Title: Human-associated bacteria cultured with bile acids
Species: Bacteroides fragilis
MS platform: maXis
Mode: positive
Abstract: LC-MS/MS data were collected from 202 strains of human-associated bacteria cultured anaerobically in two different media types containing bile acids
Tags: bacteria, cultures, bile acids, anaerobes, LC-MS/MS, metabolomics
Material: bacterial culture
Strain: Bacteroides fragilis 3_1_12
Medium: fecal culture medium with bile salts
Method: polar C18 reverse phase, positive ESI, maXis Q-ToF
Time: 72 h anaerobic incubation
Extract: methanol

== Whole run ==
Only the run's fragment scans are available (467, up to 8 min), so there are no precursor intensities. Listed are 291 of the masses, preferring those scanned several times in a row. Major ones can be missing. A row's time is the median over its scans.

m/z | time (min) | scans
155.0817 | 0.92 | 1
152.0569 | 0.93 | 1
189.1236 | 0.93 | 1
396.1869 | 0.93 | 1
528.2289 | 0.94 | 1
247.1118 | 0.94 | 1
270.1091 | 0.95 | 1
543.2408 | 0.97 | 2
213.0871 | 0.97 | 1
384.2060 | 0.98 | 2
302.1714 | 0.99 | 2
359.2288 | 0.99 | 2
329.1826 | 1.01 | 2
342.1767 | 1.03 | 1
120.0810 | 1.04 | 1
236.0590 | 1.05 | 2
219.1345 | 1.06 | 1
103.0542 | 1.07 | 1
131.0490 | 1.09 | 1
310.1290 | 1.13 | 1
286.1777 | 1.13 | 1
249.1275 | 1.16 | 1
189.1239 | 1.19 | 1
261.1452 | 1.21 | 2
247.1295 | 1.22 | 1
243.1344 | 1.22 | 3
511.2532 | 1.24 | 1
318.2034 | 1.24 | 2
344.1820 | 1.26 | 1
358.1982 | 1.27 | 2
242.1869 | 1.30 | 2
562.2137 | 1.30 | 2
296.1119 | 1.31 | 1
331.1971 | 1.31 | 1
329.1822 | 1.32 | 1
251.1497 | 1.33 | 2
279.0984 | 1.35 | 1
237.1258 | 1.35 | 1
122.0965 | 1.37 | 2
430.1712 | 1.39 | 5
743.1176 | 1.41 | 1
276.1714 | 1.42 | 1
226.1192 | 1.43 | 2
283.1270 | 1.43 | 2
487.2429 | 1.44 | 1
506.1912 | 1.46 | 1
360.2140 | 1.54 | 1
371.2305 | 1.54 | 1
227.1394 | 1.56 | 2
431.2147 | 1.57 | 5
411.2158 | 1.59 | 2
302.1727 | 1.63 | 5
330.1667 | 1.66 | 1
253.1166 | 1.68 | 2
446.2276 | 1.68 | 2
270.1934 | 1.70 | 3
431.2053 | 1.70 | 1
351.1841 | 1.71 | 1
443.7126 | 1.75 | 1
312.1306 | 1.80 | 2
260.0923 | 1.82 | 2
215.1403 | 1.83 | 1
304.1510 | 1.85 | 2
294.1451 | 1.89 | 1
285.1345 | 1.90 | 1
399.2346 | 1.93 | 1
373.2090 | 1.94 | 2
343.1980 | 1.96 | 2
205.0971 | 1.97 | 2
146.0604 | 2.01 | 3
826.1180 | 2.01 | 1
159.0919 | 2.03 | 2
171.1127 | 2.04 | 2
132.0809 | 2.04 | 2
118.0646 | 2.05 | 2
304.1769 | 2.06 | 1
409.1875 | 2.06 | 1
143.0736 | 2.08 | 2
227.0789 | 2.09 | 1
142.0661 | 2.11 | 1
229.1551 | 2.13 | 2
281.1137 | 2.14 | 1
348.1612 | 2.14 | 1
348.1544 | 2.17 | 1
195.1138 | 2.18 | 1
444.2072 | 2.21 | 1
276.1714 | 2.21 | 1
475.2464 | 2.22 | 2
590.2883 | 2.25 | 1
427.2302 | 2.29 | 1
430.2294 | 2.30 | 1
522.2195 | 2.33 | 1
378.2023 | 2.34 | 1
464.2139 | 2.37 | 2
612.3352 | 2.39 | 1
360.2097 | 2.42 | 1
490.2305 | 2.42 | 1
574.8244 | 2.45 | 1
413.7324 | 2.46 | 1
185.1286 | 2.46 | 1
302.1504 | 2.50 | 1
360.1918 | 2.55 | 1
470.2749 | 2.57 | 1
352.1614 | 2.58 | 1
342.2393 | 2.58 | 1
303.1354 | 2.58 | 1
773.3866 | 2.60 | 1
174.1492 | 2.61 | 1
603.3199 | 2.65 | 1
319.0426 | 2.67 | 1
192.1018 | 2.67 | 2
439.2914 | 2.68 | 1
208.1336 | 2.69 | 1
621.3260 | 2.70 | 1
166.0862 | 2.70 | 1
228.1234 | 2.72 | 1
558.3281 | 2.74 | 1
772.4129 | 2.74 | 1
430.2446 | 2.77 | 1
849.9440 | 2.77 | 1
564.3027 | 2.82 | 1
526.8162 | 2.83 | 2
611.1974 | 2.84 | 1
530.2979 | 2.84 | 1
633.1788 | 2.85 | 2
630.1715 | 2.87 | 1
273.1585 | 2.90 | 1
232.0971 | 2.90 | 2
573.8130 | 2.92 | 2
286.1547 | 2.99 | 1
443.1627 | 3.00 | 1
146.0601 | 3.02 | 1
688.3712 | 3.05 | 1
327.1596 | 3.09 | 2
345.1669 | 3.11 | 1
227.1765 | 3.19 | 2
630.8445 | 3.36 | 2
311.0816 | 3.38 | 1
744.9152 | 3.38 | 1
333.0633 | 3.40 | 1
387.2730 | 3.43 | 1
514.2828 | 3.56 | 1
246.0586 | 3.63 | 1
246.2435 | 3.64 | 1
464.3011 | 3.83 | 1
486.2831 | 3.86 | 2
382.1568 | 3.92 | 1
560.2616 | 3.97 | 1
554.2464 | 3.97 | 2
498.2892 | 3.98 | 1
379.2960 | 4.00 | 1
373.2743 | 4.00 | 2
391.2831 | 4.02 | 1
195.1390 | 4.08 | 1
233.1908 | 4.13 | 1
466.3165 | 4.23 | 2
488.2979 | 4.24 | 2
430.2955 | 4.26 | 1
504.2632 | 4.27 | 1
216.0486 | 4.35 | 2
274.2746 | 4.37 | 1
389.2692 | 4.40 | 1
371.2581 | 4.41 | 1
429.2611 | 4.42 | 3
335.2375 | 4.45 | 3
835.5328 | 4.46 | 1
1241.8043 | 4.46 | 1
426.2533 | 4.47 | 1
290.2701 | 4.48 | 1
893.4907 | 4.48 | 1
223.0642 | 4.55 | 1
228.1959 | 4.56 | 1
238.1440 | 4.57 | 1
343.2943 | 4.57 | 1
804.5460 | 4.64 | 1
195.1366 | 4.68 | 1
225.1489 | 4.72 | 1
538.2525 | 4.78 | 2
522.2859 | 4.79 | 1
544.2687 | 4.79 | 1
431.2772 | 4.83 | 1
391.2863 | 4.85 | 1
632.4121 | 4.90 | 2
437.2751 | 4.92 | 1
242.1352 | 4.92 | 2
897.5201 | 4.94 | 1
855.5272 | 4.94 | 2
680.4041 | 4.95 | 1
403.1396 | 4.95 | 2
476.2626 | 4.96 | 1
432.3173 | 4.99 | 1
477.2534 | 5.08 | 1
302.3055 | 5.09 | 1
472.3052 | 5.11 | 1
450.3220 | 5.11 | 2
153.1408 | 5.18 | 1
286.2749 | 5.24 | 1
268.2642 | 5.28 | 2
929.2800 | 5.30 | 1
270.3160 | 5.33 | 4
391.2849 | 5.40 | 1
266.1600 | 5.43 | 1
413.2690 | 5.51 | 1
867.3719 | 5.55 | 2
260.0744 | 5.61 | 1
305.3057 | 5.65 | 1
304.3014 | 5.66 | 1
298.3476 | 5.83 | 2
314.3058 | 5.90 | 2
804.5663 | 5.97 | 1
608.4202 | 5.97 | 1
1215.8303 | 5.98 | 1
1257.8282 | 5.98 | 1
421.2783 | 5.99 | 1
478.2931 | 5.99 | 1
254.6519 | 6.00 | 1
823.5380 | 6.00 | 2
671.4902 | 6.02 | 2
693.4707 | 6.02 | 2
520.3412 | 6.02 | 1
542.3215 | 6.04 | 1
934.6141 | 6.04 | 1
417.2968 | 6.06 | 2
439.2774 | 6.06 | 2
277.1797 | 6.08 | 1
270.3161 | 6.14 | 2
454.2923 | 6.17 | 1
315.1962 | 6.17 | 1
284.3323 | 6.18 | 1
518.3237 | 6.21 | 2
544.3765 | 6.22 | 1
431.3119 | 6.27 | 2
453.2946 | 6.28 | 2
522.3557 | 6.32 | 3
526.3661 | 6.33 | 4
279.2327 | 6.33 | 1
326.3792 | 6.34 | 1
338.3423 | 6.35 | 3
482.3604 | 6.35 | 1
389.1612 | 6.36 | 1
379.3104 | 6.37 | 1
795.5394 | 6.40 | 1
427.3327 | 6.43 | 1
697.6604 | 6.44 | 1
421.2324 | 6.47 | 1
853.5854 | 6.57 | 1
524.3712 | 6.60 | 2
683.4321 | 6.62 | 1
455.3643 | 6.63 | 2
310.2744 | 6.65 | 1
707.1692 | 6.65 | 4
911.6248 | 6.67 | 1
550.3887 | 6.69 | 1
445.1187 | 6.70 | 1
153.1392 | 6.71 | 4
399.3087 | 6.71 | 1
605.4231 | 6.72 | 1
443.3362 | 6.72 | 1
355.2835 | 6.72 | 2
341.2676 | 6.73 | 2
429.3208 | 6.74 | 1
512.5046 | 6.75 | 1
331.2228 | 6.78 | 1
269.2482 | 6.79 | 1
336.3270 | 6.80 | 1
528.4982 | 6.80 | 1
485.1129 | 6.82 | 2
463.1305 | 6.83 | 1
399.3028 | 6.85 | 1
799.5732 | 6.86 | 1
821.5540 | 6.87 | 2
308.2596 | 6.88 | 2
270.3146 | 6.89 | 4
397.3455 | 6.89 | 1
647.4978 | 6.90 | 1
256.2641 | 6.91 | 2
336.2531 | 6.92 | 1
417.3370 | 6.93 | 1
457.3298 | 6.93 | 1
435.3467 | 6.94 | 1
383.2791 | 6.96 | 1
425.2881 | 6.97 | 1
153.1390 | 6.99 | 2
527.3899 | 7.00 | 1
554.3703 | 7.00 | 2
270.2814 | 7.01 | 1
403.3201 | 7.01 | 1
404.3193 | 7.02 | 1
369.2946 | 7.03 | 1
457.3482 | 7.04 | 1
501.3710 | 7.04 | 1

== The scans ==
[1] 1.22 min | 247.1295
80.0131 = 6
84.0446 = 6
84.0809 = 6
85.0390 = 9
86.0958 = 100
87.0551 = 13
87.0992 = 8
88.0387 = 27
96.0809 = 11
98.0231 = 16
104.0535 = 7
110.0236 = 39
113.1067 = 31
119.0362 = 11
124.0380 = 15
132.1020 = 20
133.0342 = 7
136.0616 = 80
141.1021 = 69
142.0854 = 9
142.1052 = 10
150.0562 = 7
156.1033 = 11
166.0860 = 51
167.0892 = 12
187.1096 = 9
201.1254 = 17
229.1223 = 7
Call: [M+H]+ of C10H18N2O5; probably aspartylleucine, CC(C)CC(NC(=O)C(N)CC(=O)O)C(=O)O or a near isomer. Likely class: Carboxylic acids and derivatives.
Chance of each structure for C10H18N2O5 [M+H]+: aspartylleucine, CC(C)CC(NC(=O)C(N)CC(=O)O)C(=O)O (0.41); something else (0.59)
Fragment ions: 80.0131 = C4H2NO+; 84.0446 = C4H6NO+; 84.0809 = C5H10N+; 85.0390 = C3H5N2O+; 86.0958 = C5H12N+; 87.0551 = C3H7N2O+; 88.0387 = C3H6NO2+; 96.0809 = C6H10N+; 98.0231 = C4H4NO2+; 110.0236 = C5H4NO2+; 113.1067 = C6H13N2+; 119.0362 = C7H5NO+•; 132.1020 = C6H14NO2+; 141.1021 = C7H13N2O+; 142.0854 = C7H12NO2+; 166.0860 = C9H12NO2+

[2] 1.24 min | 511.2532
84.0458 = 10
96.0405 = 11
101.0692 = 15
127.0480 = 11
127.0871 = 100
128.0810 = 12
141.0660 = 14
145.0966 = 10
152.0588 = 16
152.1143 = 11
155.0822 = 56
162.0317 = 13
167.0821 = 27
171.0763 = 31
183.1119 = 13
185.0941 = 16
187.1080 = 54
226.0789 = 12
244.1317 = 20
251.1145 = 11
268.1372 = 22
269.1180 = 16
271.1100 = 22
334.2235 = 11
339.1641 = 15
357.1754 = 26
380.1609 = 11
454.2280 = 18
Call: [M+H]+ of C22H34N6O8; a weak lead is CC(NC(=O)C1CCCN1C(=O)CNC(=O)C1CC(O)CN1C(=O)C1CCCN1C(=O)CN)C(=O)O or something close to it. A better scan would help confirm this.
Chance of each structure for C22H34N6O8 [M+H]+: CC(NC(=O)C1CCCN1C(=O)CNC(=O)C1CC(O)CN1C(=O)C1CCCN1C(=O)CN)C(=O)O (0.36); something else (0.64)
Fragment ions: 127.0871 = C6H11N2O+; 141.0660 = C6H9N2O2+; 145.0966 = C6H13N2O2+; 152.0588 = C7H8N2O2+•; 155.0822 = C7H11N2O2+; 162.0317 = C9H6O3+•; 167.0821 = C8H11N2O2+; 171.0763 = C7H11N2O3+; 185.0941 = C11H11N3+•; 187.1080 = C8H15N2O3+; 251.1145 = C11H15N4O3+; 269.1180 = C17H17O3+; 271.1100 = C18H13N3+•; 357.1754 = C15H25N4O6+; 380.1609 = C21H22N3O4+; 454.2280 = C20H32N5O7+ loss of C2H3NO

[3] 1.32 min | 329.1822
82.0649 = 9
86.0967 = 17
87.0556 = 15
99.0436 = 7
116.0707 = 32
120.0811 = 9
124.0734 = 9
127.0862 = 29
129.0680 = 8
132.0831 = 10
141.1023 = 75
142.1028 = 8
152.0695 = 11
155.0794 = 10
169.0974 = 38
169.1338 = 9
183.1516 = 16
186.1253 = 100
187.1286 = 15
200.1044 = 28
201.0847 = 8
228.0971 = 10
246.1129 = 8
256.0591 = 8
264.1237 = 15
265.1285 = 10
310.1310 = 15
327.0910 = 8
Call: [M+H]+ of C14H24N4O5; a weak lead is Asn-Val-Pro, CC(C)C(NC(=O)C(N)CC(N)=O)C(=O)N1CCCC1C(=O)O or something close to it.
Chance of each structure for C14H24N4O5 [M+H]+: Asn-Val-Pro, CC(C)C(NC(=O)C(N)CC(N)=O)C(=O)N1CCCC1C(=O)O (0.41); something else (0.59)
Fragment ions: 82.0649 = C5H8N+; 86.0967 = C5H12N+; 87.0556 = C3H7N2O+; 99.0436 = C5H7O2+; 116.0707 = C5H10NO2+; 120.0811 = C8H10N+; 127.0862 = C6H11N2O+; 141.1023 = C7H13N2O+; 152.0695 = C6H8N4O+•; 169.0974 = C8H13N2O2+; 169.1338 = C9H17N2O+; 228.0971 = C9H14N3O4+; 265.1285 = C12H17N4O3+

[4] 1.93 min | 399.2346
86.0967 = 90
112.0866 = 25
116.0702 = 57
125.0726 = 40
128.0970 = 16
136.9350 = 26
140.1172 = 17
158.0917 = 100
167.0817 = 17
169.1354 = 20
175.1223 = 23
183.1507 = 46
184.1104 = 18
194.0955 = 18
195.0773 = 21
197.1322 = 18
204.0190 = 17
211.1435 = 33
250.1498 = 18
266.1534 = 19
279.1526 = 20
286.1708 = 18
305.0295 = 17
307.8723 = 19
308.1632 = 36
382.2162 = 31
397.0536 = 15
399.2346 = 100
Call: [M+H]+ of C17H30N6O5; a weak lead is Pyroglutamylisoleucylarginine, CCC(C)C(NC(=O)C1CCC(=O)N1)C(=O)NC(CCCN=C(N)N)C(=O)O or something close to it. A better scan would help confirm this.
Chance of each structure for C17H30N6O5 [M+H]+: Pyroglutamylisoleucylarginine, CCC(C)C(NC(=O)C1CCC(=O)N1)C(=O)NC(CCCN=C(N)N)C(=O)O (0.12); CC(C)CC(NC(=O)C1CCC(=O)N1)C(=O)NC(CCCN=C(N)N)C(=O)O (0.08); something else (0.80)
Fragment ions: 86.0967 = C5H12N+; 112.0866 = C5H10N3+; 116.0702 = C5H10NO2+; 158.0917 = C6H12N3O2+; 167.0817 = C8H11N2O2+; 175.1223 = C11H15N2+; 194.0955 = C14H12N+; 195.0773 = C9H11N2O3+; 211.1435 = C11H19N2O2+; 250.1498 = C8H20N5O4+; 266.1534 = C16H18N4+•; 399.2346 = C17H31N6O5+ precursor

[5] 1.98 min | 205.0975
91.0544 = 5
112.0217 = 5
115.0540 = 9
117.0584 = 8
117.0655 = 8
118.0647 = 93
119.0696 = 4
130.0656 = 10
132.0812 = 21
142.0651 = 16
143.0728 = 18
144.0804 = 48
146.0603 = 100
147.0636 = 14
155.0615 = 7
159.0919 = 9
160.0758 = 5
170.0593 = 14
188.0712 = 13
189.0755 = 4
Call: Level 2: Tryptophan | C11H12N2O2 | [M+H]+ | c1ccc2[nH]cc(CC(N)C(=O)O)c2c1.
Fragment ions: 91.0544 = C7H7+; 115.0540 = C9H7+ loss of C2H6N2O2; 117.0655 = C4H9N2O2+ loss of C7H4; 118.0647 = C8H8N+ from *c1c[nH]c2ccccc12; 130.0656 = C9H8N+ indolylmethyl (quinolinium); 132.0812 = C9H10N+ from *Cc1c[nH]c2ccccc12; 142.0651 = C10H8N+ loss of CH5NO2; 143.0728 = C10H9N+•; 144.0804 = C10H10N+ loss of CH3NO2; 146.0603 = C9H8NO+ loss of C2H5NO; 159.0919 = C10H11N2+ tryptophan immonium; 170.0593 = C11H8NO+ loss of H2O + NH3; 188.0712 = C11H10NO2+ loss of NH3

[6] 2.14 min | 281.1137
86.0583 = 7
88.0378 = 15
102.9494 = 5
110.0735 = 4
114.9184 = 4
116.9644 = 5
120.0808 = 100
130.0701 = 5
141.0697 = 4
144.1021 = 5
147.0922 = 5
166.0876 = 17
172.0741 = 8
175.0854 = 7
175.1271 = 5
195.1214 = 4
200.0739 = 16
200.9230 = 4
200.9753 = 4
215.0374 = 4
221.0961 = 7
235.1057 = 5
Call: [M+H]+ of C13H16N2O5; a weak lead is Asp-Phe, NC(CC(=O)O)C(=O)NC(Cc1ccccc1)C(=O)O or something close to it.
Fragment ions: 120.0808 = C8H10N+; 141.0697 = C11H9+; 144.1021 = C7H14NO2+; 147.0922 = C9H11N2+

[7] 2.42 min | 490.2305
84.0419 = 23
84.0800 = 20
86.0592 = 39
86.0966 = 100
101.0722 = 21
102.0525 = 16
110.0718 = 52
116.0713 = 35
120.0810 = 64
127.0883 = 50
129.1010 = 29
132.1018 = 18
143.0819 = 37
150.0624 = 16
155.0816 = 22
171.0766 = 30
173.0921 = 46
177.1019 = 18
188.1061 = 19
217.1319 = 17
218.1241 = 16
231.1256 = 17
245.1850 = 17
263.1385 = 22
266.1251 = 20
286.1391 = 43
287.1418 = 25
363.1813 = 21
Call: [M+H]+ of C23H31N5O7; a weak lead is Gly-Phe-Hyp-Gly-Pro, NCC(=O)NC(Cc1ccccc1)C(=O)N1CC(O)CC1C(=O)NCC(=O)N1CCCC1C(=O)O or something close to it. A better scan would help confirm this.
Fragment ions: 84.0800 = C5H10N+; 86.0592 = C4H8NO+; 86.0966 = C5H12N+; 110.0718 = C5H8N3+; 116.0713 = C5H10NO2+; 120.0810 = C8H10N+; 132.1018 = C6H14NO2+; 143.0819 = C6H11N2O2+; 155.0816 = C7H11N2O2+; 171.0766 = C7H11N2O3+; 173.0921 = C7H13N2O3+; 177.1019 = C10H13N2O+; 218.1241 = C7H16N5O3+; 231.1256 = C14H17NO2+•; 263.1385 = C14H19N2O3+; 286.1391 = C12H20N3O5+

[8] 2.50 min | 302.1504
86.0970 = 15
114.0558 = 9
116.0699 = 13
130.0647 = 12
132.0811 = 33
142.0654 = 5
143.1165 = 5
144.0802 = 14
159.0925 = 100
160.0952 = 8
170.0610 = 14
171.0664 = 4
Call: [M+H]+ of C16H19N3O3; probably trp-pro, NC(Cc1c[nH]c2ccccc12)C(=O)N1CCCC1C(=O)O or a near isomer.
Fragment ions: 86.0970 = C5H12N+; 114.0558 = C5H8NO2+; 116.0699 = C5H10NO2+; 130.0647 = C9H8N+; 132.0811 = C9H10N+; 142.0654 = C10H8N+; 144.0802 = C10H10N+; 159.0925 = C10H11N2+; 170.0610 = C11H8NO+

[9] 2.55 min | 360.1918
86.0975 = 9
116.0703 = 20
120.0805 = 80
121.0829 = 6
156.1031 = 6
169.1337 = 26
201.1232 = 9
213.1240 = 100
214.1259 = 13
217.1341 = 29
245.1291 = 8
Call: [M+H]+ of C19H25N3O4; probably Phe-Pro-Pro, NC(Cc1ccccc1)C(=O)N1CCCC1C(=O)N1CCCC1C(=O)O or a near isomer.
Fragment ions: 116.0703 = C5H10NO2+; 120.0805 = C8H10N+; 169.1337 = C9H17N2O+; 201.1232 = C9H17N2O3+; 213.1240 = C10H17N2O3+; 217.1341 = C13H17N2O+; 245.1291 = C14H17N2O2+

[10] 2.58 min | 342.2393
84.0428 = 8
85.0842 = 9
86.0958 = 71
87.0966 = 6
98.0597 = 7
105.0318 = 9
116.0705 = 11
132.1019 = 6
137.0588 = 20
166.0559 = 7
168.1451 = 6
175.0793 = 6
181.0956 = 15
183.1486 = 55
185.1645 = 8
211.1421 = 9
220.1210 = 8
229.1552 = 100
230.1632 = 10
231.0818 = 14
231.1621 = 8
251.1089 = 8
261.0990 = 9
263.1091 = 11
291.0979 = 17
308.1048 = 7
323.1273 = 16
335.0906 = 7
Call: [M+H]+ of C17H31N3O4; a weak lead is diprotin A, CCC(C)C(N)C(=O)N1CCCC1C(=O)NC(C(=O)O)C(C)CC or something close to it.
Chance of each structure for C17H31N3O4 [M+H]+: diprotin A, CCC(C)C(N)C(=O)N1CCCC1C(=O)NC(C(=O)O)C(C)CC (0.34); Leu-Pro-Ile, CCC(C)C(NC(=O)C1CCCN1C(=O)C(N)CC(C)C)C(=O)O (0.08); Ile-Pro-Leu, CCC(C)C(N)C(=O)N1CCCC1C(=O)NC(CC(C)C)C(=O)O (0.07); Ile-Leu-Pro, CCC(C)C(N)C(=O)NC(CC(C)C)C(=O)N1CCCC1C(=O)O (0.05); Ile-Ile-Pro, CCC(C)C(N)C(=O)NC(C(=O)N1CCCC1C(=O)O)C(C)CC (0.05); something else (0.41)
Fragment ions: 86.0958 = C5H12N+; 98.0597 = C5H8NO+; 116.0705 = C5H10NO2+; 132.1019 = C6H14NO2+; 183.1486 = C10H19N2O+; 185.1645 = C10H21N2O+; 229.1552 = C11H21N2O3+

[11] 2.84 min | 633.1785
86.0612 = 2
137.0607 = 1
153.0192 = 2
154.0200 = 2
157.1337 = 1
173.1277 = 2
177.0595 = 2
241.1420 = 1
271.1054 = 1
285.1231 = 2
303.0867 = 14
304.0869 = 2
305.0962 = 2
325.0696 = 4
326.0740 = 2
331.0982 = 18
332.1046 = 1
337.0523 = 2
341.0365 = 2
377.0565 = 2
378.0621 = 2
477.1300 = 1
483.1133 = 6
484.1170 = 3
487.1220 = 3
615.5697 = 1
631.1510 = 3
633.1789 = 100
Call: [M+Na]+ of C28H34O15: Hesperidin, COc1ccc(C2CC(=O)c3c(O)cc(OC4OC(COC5OC(C)C(O)C(O)C5O)C(O)C(O)C4O)cc3O2)cc1O, or an isomer much like it.
Chance of each structure for C28H34O15 [M+Na]+: Hesperidin, COc1ccc(C2CC(=O)c3c(O)cc(OC4OC(COC5OC(C)C(O)C(O)C5O)C(O)C(O)C4O)cc3O2)cc1O (0.28); Neohesperidin, COc1ccc(C2CC(=O)c3c(O)cc(OC4OC(CO)C(O)C(O)C4OC4OC(C)C(O)C(O)C4O)cc3O2)cc1O (0.06); Clematin, COc1cc(C2CC(=O)c3c(O)cc(OC4OC(COC5OC(C)C(O)C(O)C5O)C(O)C(O)C4O)cc3O2)ccc1O (0.04); COc1ccc(C=CC(=O)c2c(O)cc(OC3OC(CO)C(O)C(O)C3OC3OC(C)C(O)C(O)C3O)cc2O)cc1O (0.04); something else (0.58)
Fragment ions: 137.0607 = C8H9O2+; 153.0192 = C7H5O4+; 241.1420 = C11H22NaO4+; 303.0867 = C16H15O6+; 305.0962 = C23H13O+; 337.0523 = C13H14NaO9+; 377.0565 = C10H17O15+; 484.1170 = C19H25NaO13+•; 487.1220 = C22H24NaO11+; 633.1789 = C28H34NaO15+ precursor

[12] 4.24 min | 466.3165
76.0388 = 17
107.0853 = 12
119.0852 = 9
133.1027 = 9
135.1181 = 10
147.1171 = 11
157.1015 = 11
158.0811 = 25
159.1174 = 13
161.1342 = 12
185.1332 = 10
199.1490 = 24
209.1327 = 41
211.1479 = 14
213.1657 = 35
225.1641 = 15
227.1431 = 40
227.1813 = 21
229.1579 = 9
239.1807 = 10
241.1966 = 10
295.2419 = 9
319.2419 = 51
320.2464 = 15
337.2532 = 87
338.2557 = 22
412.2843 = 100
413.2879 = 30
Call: [M+H]+, C26H43NO6, CC(CCC(O)=NCC(=O)O)C1CCC2C3C(O)CC4CC(O)CCC4(C)C3CC(O)C12C, glycocholic acid [level 2].
Fragment ions: 76.0388 = C2H6NO2+; 107.0853 = C8H11+; 119.0852 = C9H11+; 147.1171 = C11H15+; 157.1015 = C12H13+; 158.0811 = C7H12NO3+ from *C(C)CCC(O)=NCC(=O)O; 159.1174 = C12H15+; 185.1332 = C14H17+; 199.1490 = C15H19+; 209.1327 = C16H17+; 211.1479 = C16H19+; 225.1641 = C17H21+; 227.1431 = C16H19O+; 241.1966 = C18H25+; 319.2419 = C24H31+; 337.2532 = C24H33O+; 412.2843 = C26H38NO3+ loss of 3 H2O

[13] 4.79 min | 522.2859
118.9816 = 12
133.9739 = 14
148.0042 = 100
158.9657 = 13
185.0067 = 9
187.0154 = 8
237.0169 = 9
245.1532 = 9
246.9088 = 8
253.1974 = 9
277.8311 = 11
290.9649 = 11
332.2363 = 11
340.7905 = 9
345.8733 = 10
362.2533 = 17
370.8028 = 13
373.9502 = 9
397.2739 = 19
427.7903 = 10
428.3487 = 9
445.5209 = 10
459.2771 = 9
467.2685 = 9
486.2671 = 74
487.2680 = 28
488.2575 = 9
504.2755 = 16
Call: [M+Na]+ of C26H45NO6S; a weak lead is Taurodeoxycholic acid, CC(CCC(=O)NCCS(=O)(=O)O)C1CCC2C3CCC4CC(O)CCC4(C)C3CC(O)C12C or something close to it.
Chance of each structure for C26H45NO6S [M+Na]+: Taurodeoxycholic acid, CC(CCC(=O)NCCS(=O)(=O)O)C1CCC2C3CCC4CC(O)CCC4(C)C3CC(O)C12C (0.26); something else (0.74)
Fragment ions: 148.0042 = C2H7NNaO3S+; 245.1532 = C16H21O2+; 332.2363 = C24H30N+; 504.2755 = C26H43NNaO5S+ loss of H2O

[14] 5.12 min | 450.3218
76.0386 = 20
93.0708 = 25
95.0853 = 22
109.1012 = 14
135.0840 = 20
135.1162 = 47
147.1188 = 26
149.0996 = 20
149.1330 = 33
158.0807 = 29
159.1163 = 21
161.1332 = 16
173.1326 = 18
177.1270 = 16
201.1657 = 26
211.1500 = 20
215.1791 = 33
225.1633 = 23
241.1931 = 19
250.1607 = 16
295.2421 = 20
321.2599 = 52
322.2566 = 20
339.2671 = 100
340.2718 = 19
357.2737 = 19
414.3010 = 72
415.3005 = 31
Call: [M+H]+ of C26H43NO5: glycodeoxycholic acid, CC(CCC(=O)NCC(=O)O)C1CCC2C3CCC4CC(O)CCC4(C)C3CC(O)C12C, or an isomer much like it.
Chance of each structure for C26H43NO5 [M+H]+: glycodeoxycholic acid, CC(CCC(=O)NCC(=O)O)C1CCC2C3CCC4CC(O)CCC4(C)C3CC(O)C12C (0.45); Glycoursodeoxycholic acid, CC(CCC(=O)NCC(=O)O)C1CCC2C3C(O)CC4CC(O)CCC4(C)C3CCC12C (0.11); Glycohyodeoxycholic acid, CC(CCC(=O)NCC(=O)O)C1CCC2C3CC(O)C4CC(O)CCC4(C)C3CCC12C (0.05); something else (0.39)
Fragment ions: 76.0386 = C2H6NO2+; 93.0708 = C7H9+; 95.0853 = C7H11+; 109.1012 = C8H13+; 135.1162 = C10H15+; 149.1330 = C11H17+; 158.0807 = C7H12NO3+; 159.1163 = C12H15+; 161.1332 = C12H17+; 173.1326 = C13H17+; 177.1270 = C12H17O+; 215.1791 = C16H23+; 225.1633 = C17H21+; 339.2671 = C24H35O+; 414.3010 = C26H40NO3+ loss of 2 H2O

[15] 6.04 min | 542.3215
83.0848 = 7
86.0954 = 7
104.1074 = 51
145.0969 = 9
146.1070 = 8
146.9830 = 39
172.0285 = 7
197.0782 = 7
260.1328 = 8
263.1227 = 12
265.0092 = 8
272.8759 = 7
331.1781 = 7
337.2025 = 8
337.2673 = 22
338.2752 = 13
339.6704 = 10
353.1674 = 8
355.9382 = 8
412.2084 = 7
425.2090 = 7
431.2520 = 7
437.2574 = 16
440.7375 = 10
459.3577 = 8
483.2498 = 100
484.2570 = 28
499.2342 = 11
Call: Probably LPC 18:2, C26H50NO7P, as [M+Na]+.
Fragment ions: 83.0848 = C6H11+; 104.1074 = C5H14NO+; 197.0782 = C8H14NaO4+; 431.2520 = C20H41NaO6P+; 483.2498 = C23H41NaO7P+ loss of C3H9N

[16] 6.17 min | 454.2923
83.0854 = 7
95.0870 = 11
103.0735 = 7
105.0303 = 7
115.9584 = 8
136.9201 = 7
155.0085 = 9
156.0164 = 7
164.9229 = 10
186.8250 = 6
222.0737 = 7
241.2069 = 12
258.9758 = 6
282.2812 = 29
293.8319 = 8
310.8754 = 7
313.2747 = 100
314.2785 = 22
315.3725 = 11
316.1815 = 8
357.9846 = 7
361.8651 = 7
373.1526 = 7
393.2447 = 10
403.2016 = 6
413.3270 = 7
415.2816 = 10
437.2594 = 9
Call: LPE 16:0, C21H44NO7P, [M+H]+; lysophosphatidylethanolamine by its class-specific fragments.
Fragment ions: 83.0854 = C6H11+; 313.2747 = C19H37O3+; 415.2816 = C19H44O7P+ loss of C2HN

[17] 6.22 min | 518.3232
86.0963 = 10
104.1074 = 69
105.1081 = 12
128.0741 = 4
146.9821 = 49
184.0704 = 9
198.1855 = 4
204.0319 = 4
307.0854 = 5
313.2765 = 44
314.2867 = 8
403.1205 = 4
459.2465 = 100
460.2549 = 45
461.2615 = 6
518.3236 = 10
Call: C24H50NO7P, [M+Na]+: LPC 16:0 or an isomer (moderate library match).
Fragment ions: 86.0963 = C5H12N+; 104.1074 = C5H14NO+; 146.9821 = C2H5NaO4P+; 313.2765 = C22H35N+•; 459.2465 = C21H41NaO7P+ loss of C3H9N

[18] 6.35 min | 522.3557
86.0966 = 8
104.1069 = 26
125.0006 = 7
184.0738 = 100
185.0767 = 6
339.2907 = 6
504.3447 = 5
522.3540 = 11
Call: LPC 18:1, C26H52NO7P, [M+H]+; lysophosphatidylcholine by its class-specific fragments.
Fragment ions: 86.0966 = C5H12N+; 104.1069 = C5H14NO+; 125.0006 = C2H6O4P+; 184.0738 = C5H15NO4P+; 339.2907 = C21H39O3+; 504.3447 = C26H51NO6P+ loss of H2O; 522.3540 = C26H53NO7P+ precursor

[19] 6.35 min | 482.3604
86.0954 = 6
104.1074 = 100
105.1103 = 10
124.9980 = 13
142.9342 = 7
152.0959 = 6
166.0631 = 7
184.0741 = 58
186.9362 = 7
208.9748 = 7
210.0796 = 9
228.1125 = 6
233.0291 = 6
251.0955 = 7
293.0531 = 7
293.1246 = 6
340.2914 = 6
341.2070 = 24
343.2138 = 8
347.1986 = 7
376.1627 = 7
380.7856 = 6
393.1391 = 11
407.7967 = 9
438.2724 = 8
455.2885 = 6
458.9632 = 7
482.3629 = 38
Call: Probably LPC O-16:0, C24H52NO6P, as [M+H]+. A better scan would help confirm this.
Fragment ions: 104.1074 = C5H14NO+; 166.0631 = C5H13NO3P+; 184.0741 = C5H15NO4P+; 341.2070 = C15H34O6P+; 482.3629 = C24H53NO6P+ precursor

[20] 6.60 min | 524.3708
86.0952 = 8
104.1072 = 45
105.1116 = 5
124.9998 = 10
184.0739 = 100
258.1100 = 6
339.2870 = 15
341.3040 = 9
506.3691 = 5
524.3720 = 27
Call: LPC 18:0, C26H54NO7P, [M+H]+; lysophosphatidylcholine by its class-specific fragments.
Fragment ions: 104.1072 = C5H14NO+; 124.9998 = C2H6O4P+; 184.0739 = C5H15NO4P+; 258.1100 = C8H21NO6P+; 341.3040 = C21H41O3+; 524.3720 = C26H55NO7P+ precursor

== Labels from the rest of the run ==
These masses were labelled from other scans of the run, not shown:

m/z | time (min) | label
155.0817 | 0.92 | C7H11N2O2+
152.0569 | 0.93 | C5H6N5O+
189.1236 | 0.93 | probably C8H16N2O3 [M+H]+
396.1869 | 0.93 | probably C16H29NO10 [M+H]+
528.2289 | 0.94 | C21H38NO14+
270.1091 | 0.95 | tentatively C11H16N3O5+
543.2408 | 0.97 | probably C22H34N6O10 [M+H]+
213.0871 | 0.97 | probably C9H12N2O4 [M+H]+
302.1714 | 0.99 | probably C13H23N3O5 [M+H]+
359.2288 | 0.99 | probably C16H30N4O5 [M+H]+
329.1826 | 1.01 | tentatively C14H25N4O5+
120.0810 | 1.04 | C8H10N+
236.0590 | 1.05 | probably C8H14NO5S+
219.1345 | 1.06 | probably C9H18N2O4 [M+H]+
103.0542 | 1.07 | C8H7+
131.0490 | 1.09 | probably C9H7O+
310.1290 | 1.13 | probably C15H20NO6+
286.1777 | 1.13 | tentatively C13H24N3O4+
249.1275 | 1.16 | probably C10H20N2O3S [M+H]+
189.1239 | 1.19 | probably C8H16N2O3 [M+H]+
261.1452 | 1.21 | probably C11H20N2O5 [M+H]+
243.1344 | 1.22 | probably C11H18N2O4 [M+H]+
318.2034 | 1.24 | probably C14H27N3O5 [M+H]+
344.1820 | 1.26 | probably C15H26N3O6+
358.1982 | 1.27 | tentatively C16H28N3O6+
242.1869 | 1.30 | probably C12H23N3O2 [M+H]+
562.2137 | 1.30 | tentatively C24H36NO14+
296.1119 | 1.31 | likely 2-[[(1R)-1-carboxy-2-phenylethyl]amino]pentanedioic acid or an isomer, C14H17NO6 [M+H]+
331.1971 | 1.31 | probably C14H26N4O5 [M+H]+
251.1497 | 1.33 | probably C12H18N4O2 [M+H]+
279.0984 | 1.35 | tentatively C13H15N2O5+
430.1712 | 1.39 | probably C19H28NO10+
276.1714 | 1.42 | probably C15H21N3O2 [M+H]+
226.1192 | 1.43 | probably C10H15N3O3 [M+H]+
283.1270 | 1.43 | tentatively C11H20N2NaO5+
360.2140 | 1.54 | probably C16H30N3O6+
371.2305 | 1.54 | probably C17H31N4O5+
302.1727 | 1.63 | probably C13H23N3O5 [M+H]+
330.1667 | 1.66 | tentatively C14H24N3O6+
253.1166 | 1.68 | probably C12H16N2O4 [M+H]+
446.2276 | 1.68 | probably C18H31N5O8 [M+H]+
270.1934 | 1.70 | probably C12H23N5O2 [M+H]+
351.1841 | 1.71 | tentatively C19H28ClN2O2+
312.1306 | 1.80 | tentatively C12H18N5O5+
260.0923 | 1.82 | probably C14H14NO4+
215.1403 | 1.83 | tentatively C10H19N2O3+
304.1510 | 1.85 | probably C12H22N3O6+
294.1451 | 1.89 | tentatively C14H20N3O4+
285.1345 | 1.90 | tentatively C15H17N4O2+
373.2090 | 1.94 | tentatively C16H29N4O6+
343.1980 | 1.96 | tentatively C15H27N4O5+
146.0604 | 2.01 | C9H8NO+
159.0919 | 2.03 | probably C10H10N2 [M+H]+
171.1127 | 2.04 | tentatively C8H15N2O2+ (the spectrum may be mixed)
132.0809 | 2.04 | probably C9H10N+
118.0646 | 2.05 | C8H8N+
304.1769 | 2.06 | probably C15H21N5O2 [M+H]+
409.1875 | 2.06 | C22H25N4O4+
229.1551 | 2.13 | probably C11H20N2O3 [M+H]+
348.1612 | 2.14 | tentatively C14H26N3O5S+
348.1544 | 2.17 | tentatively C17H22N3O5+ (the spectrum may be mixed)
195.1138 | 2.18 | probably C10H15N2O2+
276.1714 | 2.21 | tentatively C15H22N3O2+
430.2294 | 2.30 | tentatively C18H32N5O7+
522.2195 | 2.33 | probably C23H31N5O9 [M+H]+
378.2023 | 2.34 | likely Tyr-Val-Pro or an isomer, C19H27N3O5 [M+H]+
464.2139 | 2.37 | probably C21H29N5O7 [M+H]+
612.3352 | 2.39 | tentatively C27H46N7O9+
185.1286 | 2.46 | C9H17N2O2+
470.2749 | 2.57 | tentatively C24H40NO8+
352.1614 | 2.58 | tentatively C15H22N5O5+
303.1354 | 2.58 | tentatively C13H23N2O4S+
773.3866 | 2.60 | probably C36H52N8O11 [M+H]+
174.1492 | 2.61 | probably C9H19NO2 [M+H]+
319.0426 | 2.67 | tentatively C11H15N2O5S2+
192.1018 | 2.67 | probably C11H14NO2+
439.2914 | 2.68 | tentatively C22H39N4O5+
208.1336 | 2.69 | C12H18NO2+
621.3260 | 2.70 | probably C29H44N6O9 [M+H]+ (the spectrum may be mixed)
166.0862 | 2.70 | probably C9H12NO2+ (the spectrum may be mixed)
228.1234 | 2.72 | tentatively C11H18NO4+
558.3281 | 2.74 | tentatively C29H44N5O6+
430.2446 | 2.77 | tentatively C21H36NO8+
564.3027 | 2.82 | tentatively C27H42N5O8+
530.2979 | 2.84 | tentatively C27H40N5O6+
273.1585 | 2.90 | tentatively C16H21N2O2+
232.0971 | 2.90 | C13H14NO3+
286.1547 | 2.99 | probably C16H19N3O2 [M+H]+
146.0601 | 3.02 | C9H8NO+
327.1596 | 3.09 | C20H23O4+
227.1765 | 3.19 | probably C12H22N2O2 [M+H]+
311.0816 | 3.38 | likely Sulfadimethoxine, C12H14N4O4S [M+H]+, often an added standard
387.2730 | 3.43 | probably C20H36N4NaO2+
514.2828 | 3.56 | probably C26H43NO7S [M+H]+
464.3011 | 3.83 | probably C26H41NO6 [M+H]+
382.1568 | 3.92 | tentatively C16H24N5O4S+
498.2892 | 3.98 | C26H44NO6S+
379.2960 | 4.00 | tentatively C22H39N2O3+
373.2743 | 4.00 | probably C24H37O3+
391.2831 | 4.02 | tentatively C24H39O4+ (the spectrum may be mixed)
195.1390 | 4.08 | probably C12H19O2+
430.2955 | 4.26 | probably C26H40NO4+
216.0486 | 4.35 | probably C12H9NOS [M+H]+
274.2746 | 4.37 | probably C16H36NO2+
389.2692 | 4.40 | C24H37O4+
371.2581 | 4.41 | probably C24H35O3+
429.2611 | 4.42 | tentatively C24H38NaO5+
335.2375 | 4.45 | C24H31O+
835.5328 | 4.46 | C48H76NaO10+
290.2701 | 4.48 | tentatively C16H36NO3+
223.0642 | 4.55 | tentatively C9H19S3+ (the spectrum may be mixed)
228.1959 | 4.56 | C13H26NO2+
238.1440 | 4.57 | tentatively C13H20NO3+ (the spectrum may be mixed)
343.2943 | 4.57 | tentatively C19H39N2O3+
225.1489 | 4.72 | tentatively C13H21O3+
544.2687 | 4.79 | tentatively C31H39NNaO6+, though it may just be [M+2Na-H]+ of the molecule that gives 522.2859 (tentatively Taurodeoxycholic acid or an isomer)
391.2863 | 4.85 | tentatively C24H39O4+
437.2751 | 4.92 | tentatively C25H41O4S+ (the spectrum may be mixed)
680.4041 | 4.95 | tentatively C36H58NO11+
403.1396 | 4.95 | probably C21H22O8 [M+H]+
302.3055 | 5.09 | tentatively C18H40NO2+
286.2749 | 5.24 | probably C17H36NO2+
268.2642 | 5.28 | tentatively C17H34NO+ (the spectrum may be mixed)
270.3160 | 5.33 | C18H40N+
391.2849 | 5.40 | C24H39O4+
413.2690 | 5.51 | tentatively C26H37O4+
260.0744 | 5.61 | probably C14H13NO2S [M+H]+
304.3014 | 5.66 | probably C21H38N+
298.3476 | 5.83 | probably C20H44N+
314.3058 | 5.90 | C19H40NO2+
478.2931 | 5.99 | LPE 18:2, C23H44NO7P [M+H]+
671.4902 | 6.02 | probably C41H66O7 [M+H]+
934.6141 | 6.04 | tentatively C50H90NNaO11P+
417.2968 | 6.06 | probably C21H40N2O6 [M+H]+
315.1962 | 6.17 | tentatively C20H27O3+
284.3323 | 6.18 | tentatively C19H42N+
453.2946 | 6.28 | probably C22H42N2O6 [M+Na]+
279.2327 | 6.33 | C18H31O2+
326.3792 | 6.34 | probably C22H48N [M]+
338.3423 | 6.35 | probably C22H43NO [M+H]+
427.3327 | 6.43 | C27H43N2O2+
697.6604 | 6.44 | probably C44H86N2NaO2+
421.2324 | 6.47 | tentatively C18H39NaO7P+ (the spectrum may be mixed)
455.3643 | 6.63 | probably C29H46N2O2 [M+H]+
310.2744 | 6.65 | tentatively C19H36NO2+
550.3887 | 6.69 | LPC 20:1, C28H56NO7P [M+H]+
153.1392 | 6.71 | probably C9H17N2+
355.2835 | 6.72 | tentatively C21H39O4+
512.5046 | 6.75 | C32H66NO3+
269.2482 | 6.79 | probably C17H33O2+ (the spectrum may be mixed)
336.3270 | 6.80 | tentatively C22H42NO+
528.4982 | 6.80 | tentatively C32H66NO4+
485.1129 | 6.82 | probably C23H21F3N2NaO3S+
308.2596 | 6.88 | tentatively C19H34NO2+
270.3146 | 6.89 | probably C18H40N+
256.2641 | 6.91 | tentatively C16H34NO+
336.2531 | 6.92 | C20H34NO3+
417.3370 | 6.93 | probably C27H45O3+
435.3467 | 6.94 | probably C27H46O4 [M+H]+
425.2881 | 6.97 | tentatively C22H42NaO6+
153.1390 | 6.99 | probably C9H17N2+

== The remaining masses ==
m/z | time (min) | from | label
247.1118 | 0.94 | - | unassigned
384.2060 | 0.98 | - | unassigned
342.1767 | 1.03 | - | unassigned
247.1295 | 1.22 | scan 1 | likely aspartylleucine or an isomer, C10H18N2O5 [M+H]+
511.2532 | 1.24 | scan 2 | tentatively CC(NC(=O)C1CCCN1C(=O)CNC(=O)C1CC(O)CN1C(=O)C1CCCN1C(=O)CN)C(=O)O or an isomer, C22H34N6O8 [M+H]+
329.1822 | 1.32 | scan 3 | tentatively Asn-Val-Pro or an isomer, C14H24N4O5 [M+H]+
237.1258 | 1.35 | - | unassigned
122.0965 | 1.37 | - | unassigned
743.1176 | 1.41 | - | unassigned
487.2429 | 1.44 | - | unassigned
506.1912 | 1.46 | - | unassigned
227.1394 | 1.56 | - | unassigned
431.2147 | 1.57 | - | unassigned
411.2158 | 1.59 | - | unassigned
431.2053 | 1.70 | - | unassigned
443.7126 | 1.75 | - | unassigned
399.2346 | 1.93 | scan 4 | tentatively Pyroglutamylisoleucylarginine or an isomer, C17H30N6O5 [M+H]+
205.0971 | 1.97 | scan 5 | putatively Tryptophan, C11H12N2O2 [M+H]+
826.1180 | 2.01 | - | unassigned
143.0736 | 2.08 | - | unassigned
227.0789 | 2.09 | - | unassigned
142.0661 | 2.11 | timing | probably [M+H-NH3]+ of the molecule that gives 159.0919 (C10H10N2)
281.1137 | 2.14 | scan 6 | tentatively Asp-Phe or an isomer, C13H16N2O5 [M+H]+
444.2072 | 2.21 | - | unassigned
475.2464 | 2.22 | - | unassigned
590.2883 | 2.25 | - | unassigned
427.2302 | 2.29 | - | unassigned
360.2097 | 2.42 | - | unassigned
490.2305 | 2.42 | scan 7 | tentatively Gly-Phe-Hyp-Gly-Pro or an isomer, C23H31N5O7 [M+H]+
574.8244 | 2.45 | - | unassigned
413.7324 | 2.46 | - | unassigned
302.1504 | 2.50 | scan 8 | likely trp-pro or an isomer, C16H19N3O3 [M+H]+
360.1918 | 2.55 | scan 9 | likely Phe-Pro-Pro or an isomer, C19H25N3O4 [M+H]+
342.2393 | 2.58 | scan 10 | tentatively diprotin A or an isomer, C17H31N3O4 [M+H]+
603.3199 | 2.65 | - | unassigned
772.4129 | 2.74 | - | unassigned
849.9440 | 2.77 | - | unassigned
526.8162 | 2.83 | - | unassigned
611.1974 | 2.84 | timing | probably [M+H]+ of the molecule that gives 633.1788 (Hesperidin or an isomer)
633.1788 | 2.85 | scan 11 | Hesperidin or an isomer, C28H34O15 [M+Na]+
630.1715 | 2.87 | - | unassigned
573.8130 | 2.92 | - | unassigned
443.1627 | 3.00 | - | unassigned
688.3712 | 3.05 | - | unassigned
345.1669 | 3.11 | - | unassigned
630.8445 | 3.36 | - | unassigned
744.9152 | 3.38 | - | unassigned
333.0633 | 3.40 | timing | probably [M+Na]+ of the molecule that gives 311.0816 (likely Sulfadimethoxine), often an added standard
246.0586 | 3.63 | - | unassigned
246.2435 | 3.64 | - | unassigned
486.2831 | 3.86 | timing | probably [M+Na]+ of the molecule that gives 464.3011 (C26H41NO6)
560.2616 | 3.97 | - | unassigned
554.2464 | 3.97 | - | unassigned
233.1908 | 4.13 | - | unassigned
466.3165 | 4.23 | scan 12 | putatively glycocholic acid, C26H43NO6 [M+H]+
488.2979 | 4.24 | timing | probably [M+Na]+ of the molecule that gives 466.3165 (putatively glycocholic acid)
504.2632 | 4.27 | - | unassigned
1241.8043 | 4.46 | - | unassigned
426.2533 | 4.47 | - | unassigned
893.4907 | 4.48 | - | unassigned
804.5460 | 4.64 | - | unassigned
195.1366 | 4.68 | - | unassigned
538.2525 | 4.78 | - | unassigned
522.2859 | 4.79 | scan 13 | tentatively Taurodeoxycholic acid or an isomer, C26H45NO6S [M+Na]+
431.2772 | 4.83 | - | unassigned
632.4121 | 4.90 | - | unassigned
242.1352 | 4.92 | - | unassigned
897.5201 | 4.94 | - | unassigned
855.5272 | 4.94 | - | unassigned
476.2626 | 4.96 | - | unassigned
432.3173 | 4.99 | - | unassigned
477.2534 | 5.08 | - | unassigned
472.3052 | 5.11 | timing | probably [M+Na]+ of the molecule that gives 450.3220 (glycodeoxycholic acid or an isomer)
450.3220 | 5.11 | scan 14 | glycodeoxycholic acid or an isomer, C26H43NO5 [M+H]+
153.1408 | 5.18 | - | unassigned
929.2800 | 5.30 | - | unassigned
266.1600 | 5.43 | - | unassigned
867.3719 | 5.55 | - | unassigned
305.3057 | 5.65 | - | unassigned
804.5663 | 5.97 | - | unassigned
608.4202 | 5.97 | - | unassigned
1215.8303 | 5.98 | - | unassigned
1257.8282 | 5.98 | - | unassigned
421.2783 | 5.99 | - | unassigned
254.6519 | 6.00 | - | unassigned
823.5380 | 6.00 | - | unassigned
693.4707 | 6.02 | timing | probably [M+Na]+ of the molecule that gives 671.4902 (C41H66O7)
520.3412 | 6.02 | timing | probably [M+H]+ of the molecule that gives 542.3215 (likely LPC 18:2)
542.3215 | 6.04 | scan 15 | likely LPC 18:2, C26H50NO7P [M+Na]+
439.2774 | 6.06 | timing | probably [M+Na]+ of the molecule that gives 417.2968 (C21H40N2O6)
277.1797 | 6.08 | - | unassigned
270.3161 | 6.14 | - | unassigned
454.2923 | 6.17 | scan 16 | LPE 16:0, C21H44NO7P [M+H]+
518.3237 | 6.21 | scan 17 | tentatively LPC 16:0 or an isomer, C24H50NO7P [M+Na]+
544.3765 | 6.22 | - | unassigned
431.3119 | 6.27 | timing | probably [M+H]+ of the molecule that gives 453.2946 (C22H42N2O6)
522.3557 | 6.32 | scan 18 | LPC 18:1, C26H52NO7P [M+H]+
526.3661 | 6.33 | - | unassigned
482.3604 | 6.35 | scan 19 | likely LPC O-16:0, C24H52NO6P [M+H]+
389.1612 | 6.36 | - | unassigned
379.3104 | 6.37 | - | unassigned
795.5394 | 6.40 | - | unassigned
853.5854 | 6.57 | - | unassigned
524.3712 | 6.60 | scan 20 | LPC 18:0, C26H54NO7P [M+H]+
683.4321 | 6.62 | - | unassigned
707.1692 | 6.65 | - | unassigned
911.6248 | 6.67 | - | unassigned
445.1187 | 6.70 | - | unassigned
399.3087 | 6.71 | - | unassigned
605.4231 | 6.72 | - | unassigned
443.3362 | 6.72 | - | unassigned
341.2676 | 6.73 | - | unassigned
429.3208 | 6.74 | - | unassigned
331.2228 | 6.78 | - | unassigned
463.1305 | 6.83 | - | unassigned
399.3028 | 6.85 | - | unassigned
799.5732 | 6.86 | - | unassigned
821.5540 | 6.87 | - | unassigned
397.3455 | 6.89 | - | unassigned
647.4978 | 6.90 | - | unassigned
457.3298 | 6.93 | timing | probably [M+Na]+ of the molecule that gives 435.3467 (C27H46O4)
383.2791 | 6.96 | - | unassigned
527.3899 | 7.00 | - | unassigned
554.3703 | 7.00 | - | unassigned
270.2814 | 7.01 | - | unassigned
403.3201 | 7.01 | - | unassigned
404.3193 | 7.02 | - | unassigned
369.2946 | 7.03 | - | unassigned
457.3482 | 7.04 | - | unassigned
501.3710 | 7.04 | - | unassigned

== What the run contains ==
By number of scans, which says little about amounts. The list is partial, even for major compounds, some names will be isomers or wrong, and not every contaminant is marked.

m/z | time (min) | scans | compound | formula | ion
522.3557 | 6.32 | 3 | LPC 18:1 | C26H52NO7P | [M+H]+
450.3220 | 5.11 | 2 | glycodeoxycholic acid or an isomer | C26H43NO5 | [M+H]+
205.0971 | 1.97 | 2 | putatively Tryptophan | C11H12N2O2 | [M+H]+
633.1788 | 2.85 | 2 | Hesperidin or an isomer | C28H34O15 | [M+Na]+
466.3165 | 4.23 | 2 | putatively glycocholic acid | C26H43NO6 | [M+H]+
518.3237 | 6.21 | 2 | tentatively LPC 16:0 or an isomer | C24H50NO7P | [M+Na]+
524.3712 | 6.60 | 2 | LPC 18:0 | C26H54NO7P | [M+H]+
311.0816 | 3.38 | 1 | likely Sulfadimethoxine, often an added standard | C12H14N4O4S | [M+H]+
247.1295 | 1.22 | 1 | likely aspartylleucine or an isomer | C10H18N2O5 | [M+H]+
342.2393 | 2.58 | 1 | tentatively diprotin A or an isomer | C17H31N3O4 | [M+H]+
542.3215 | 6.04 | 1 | likely LPC 18:2 | C26H50NO7P | [M+Na]+
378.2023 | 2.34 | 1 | likely Tyr-Val-Pro or an isomer | C19H27N3O5 | [M+H]+
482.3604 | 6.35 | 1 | likely LPC O-16:0 | C24H52NO6P | [M+H]+
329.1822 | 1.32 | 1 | tentatively Asn-Val-Pro or an isomer | C14H24N4O5 | [M+H]+
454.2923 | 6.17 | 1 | LPE 16:0 | C21H44NO7P | [M+H]+
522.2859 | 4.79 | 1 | tentatively Taurodeoxycholic acid or an isomer | C26H45NO6S | [M+Na]+
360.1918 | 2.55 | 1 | likely Phe-Pro-Pro or an isomer | C19H25N3O4 | [M+H]+
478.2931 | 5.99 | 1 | LPE 18:2 | C23H44NO7P | [M+H]+
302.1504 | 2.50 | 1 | likely trp-pro or an isomer | C16H19N3O3 | [M+H]+
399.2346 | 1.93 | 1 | tentatively Pyroglutamylisoleucylarginine or an isomer | C17H30N6O5 | [M+H]+
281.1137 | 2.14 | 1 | tentatively Asp-Phe or an isomer | C13H16N2O5 | [M+H]+
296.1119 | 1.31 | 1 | likely 2-[[(1R)-1-carboxy-2-phenylethyl]amino]pentanedioic acid or an isomer | C14H17NO6 | [M+H]+
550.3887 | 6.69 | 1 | LPC 20:1 | C28H56NO7P | [M+H]+
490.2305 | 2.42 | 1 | tentatively Gly-Phe-Hyp-Gly-Pro or an isomer | C23H31N5O7 | [M+H]+
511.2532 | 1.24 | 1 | tentatively CC(NC(=O)C1CCCN1C(=O)CNC(=O)C1CC(O)CN1C(=O)C1CCCN1C(=O)CN)C(=O)O or an isomer | C22H34N6O8 | [M+H]+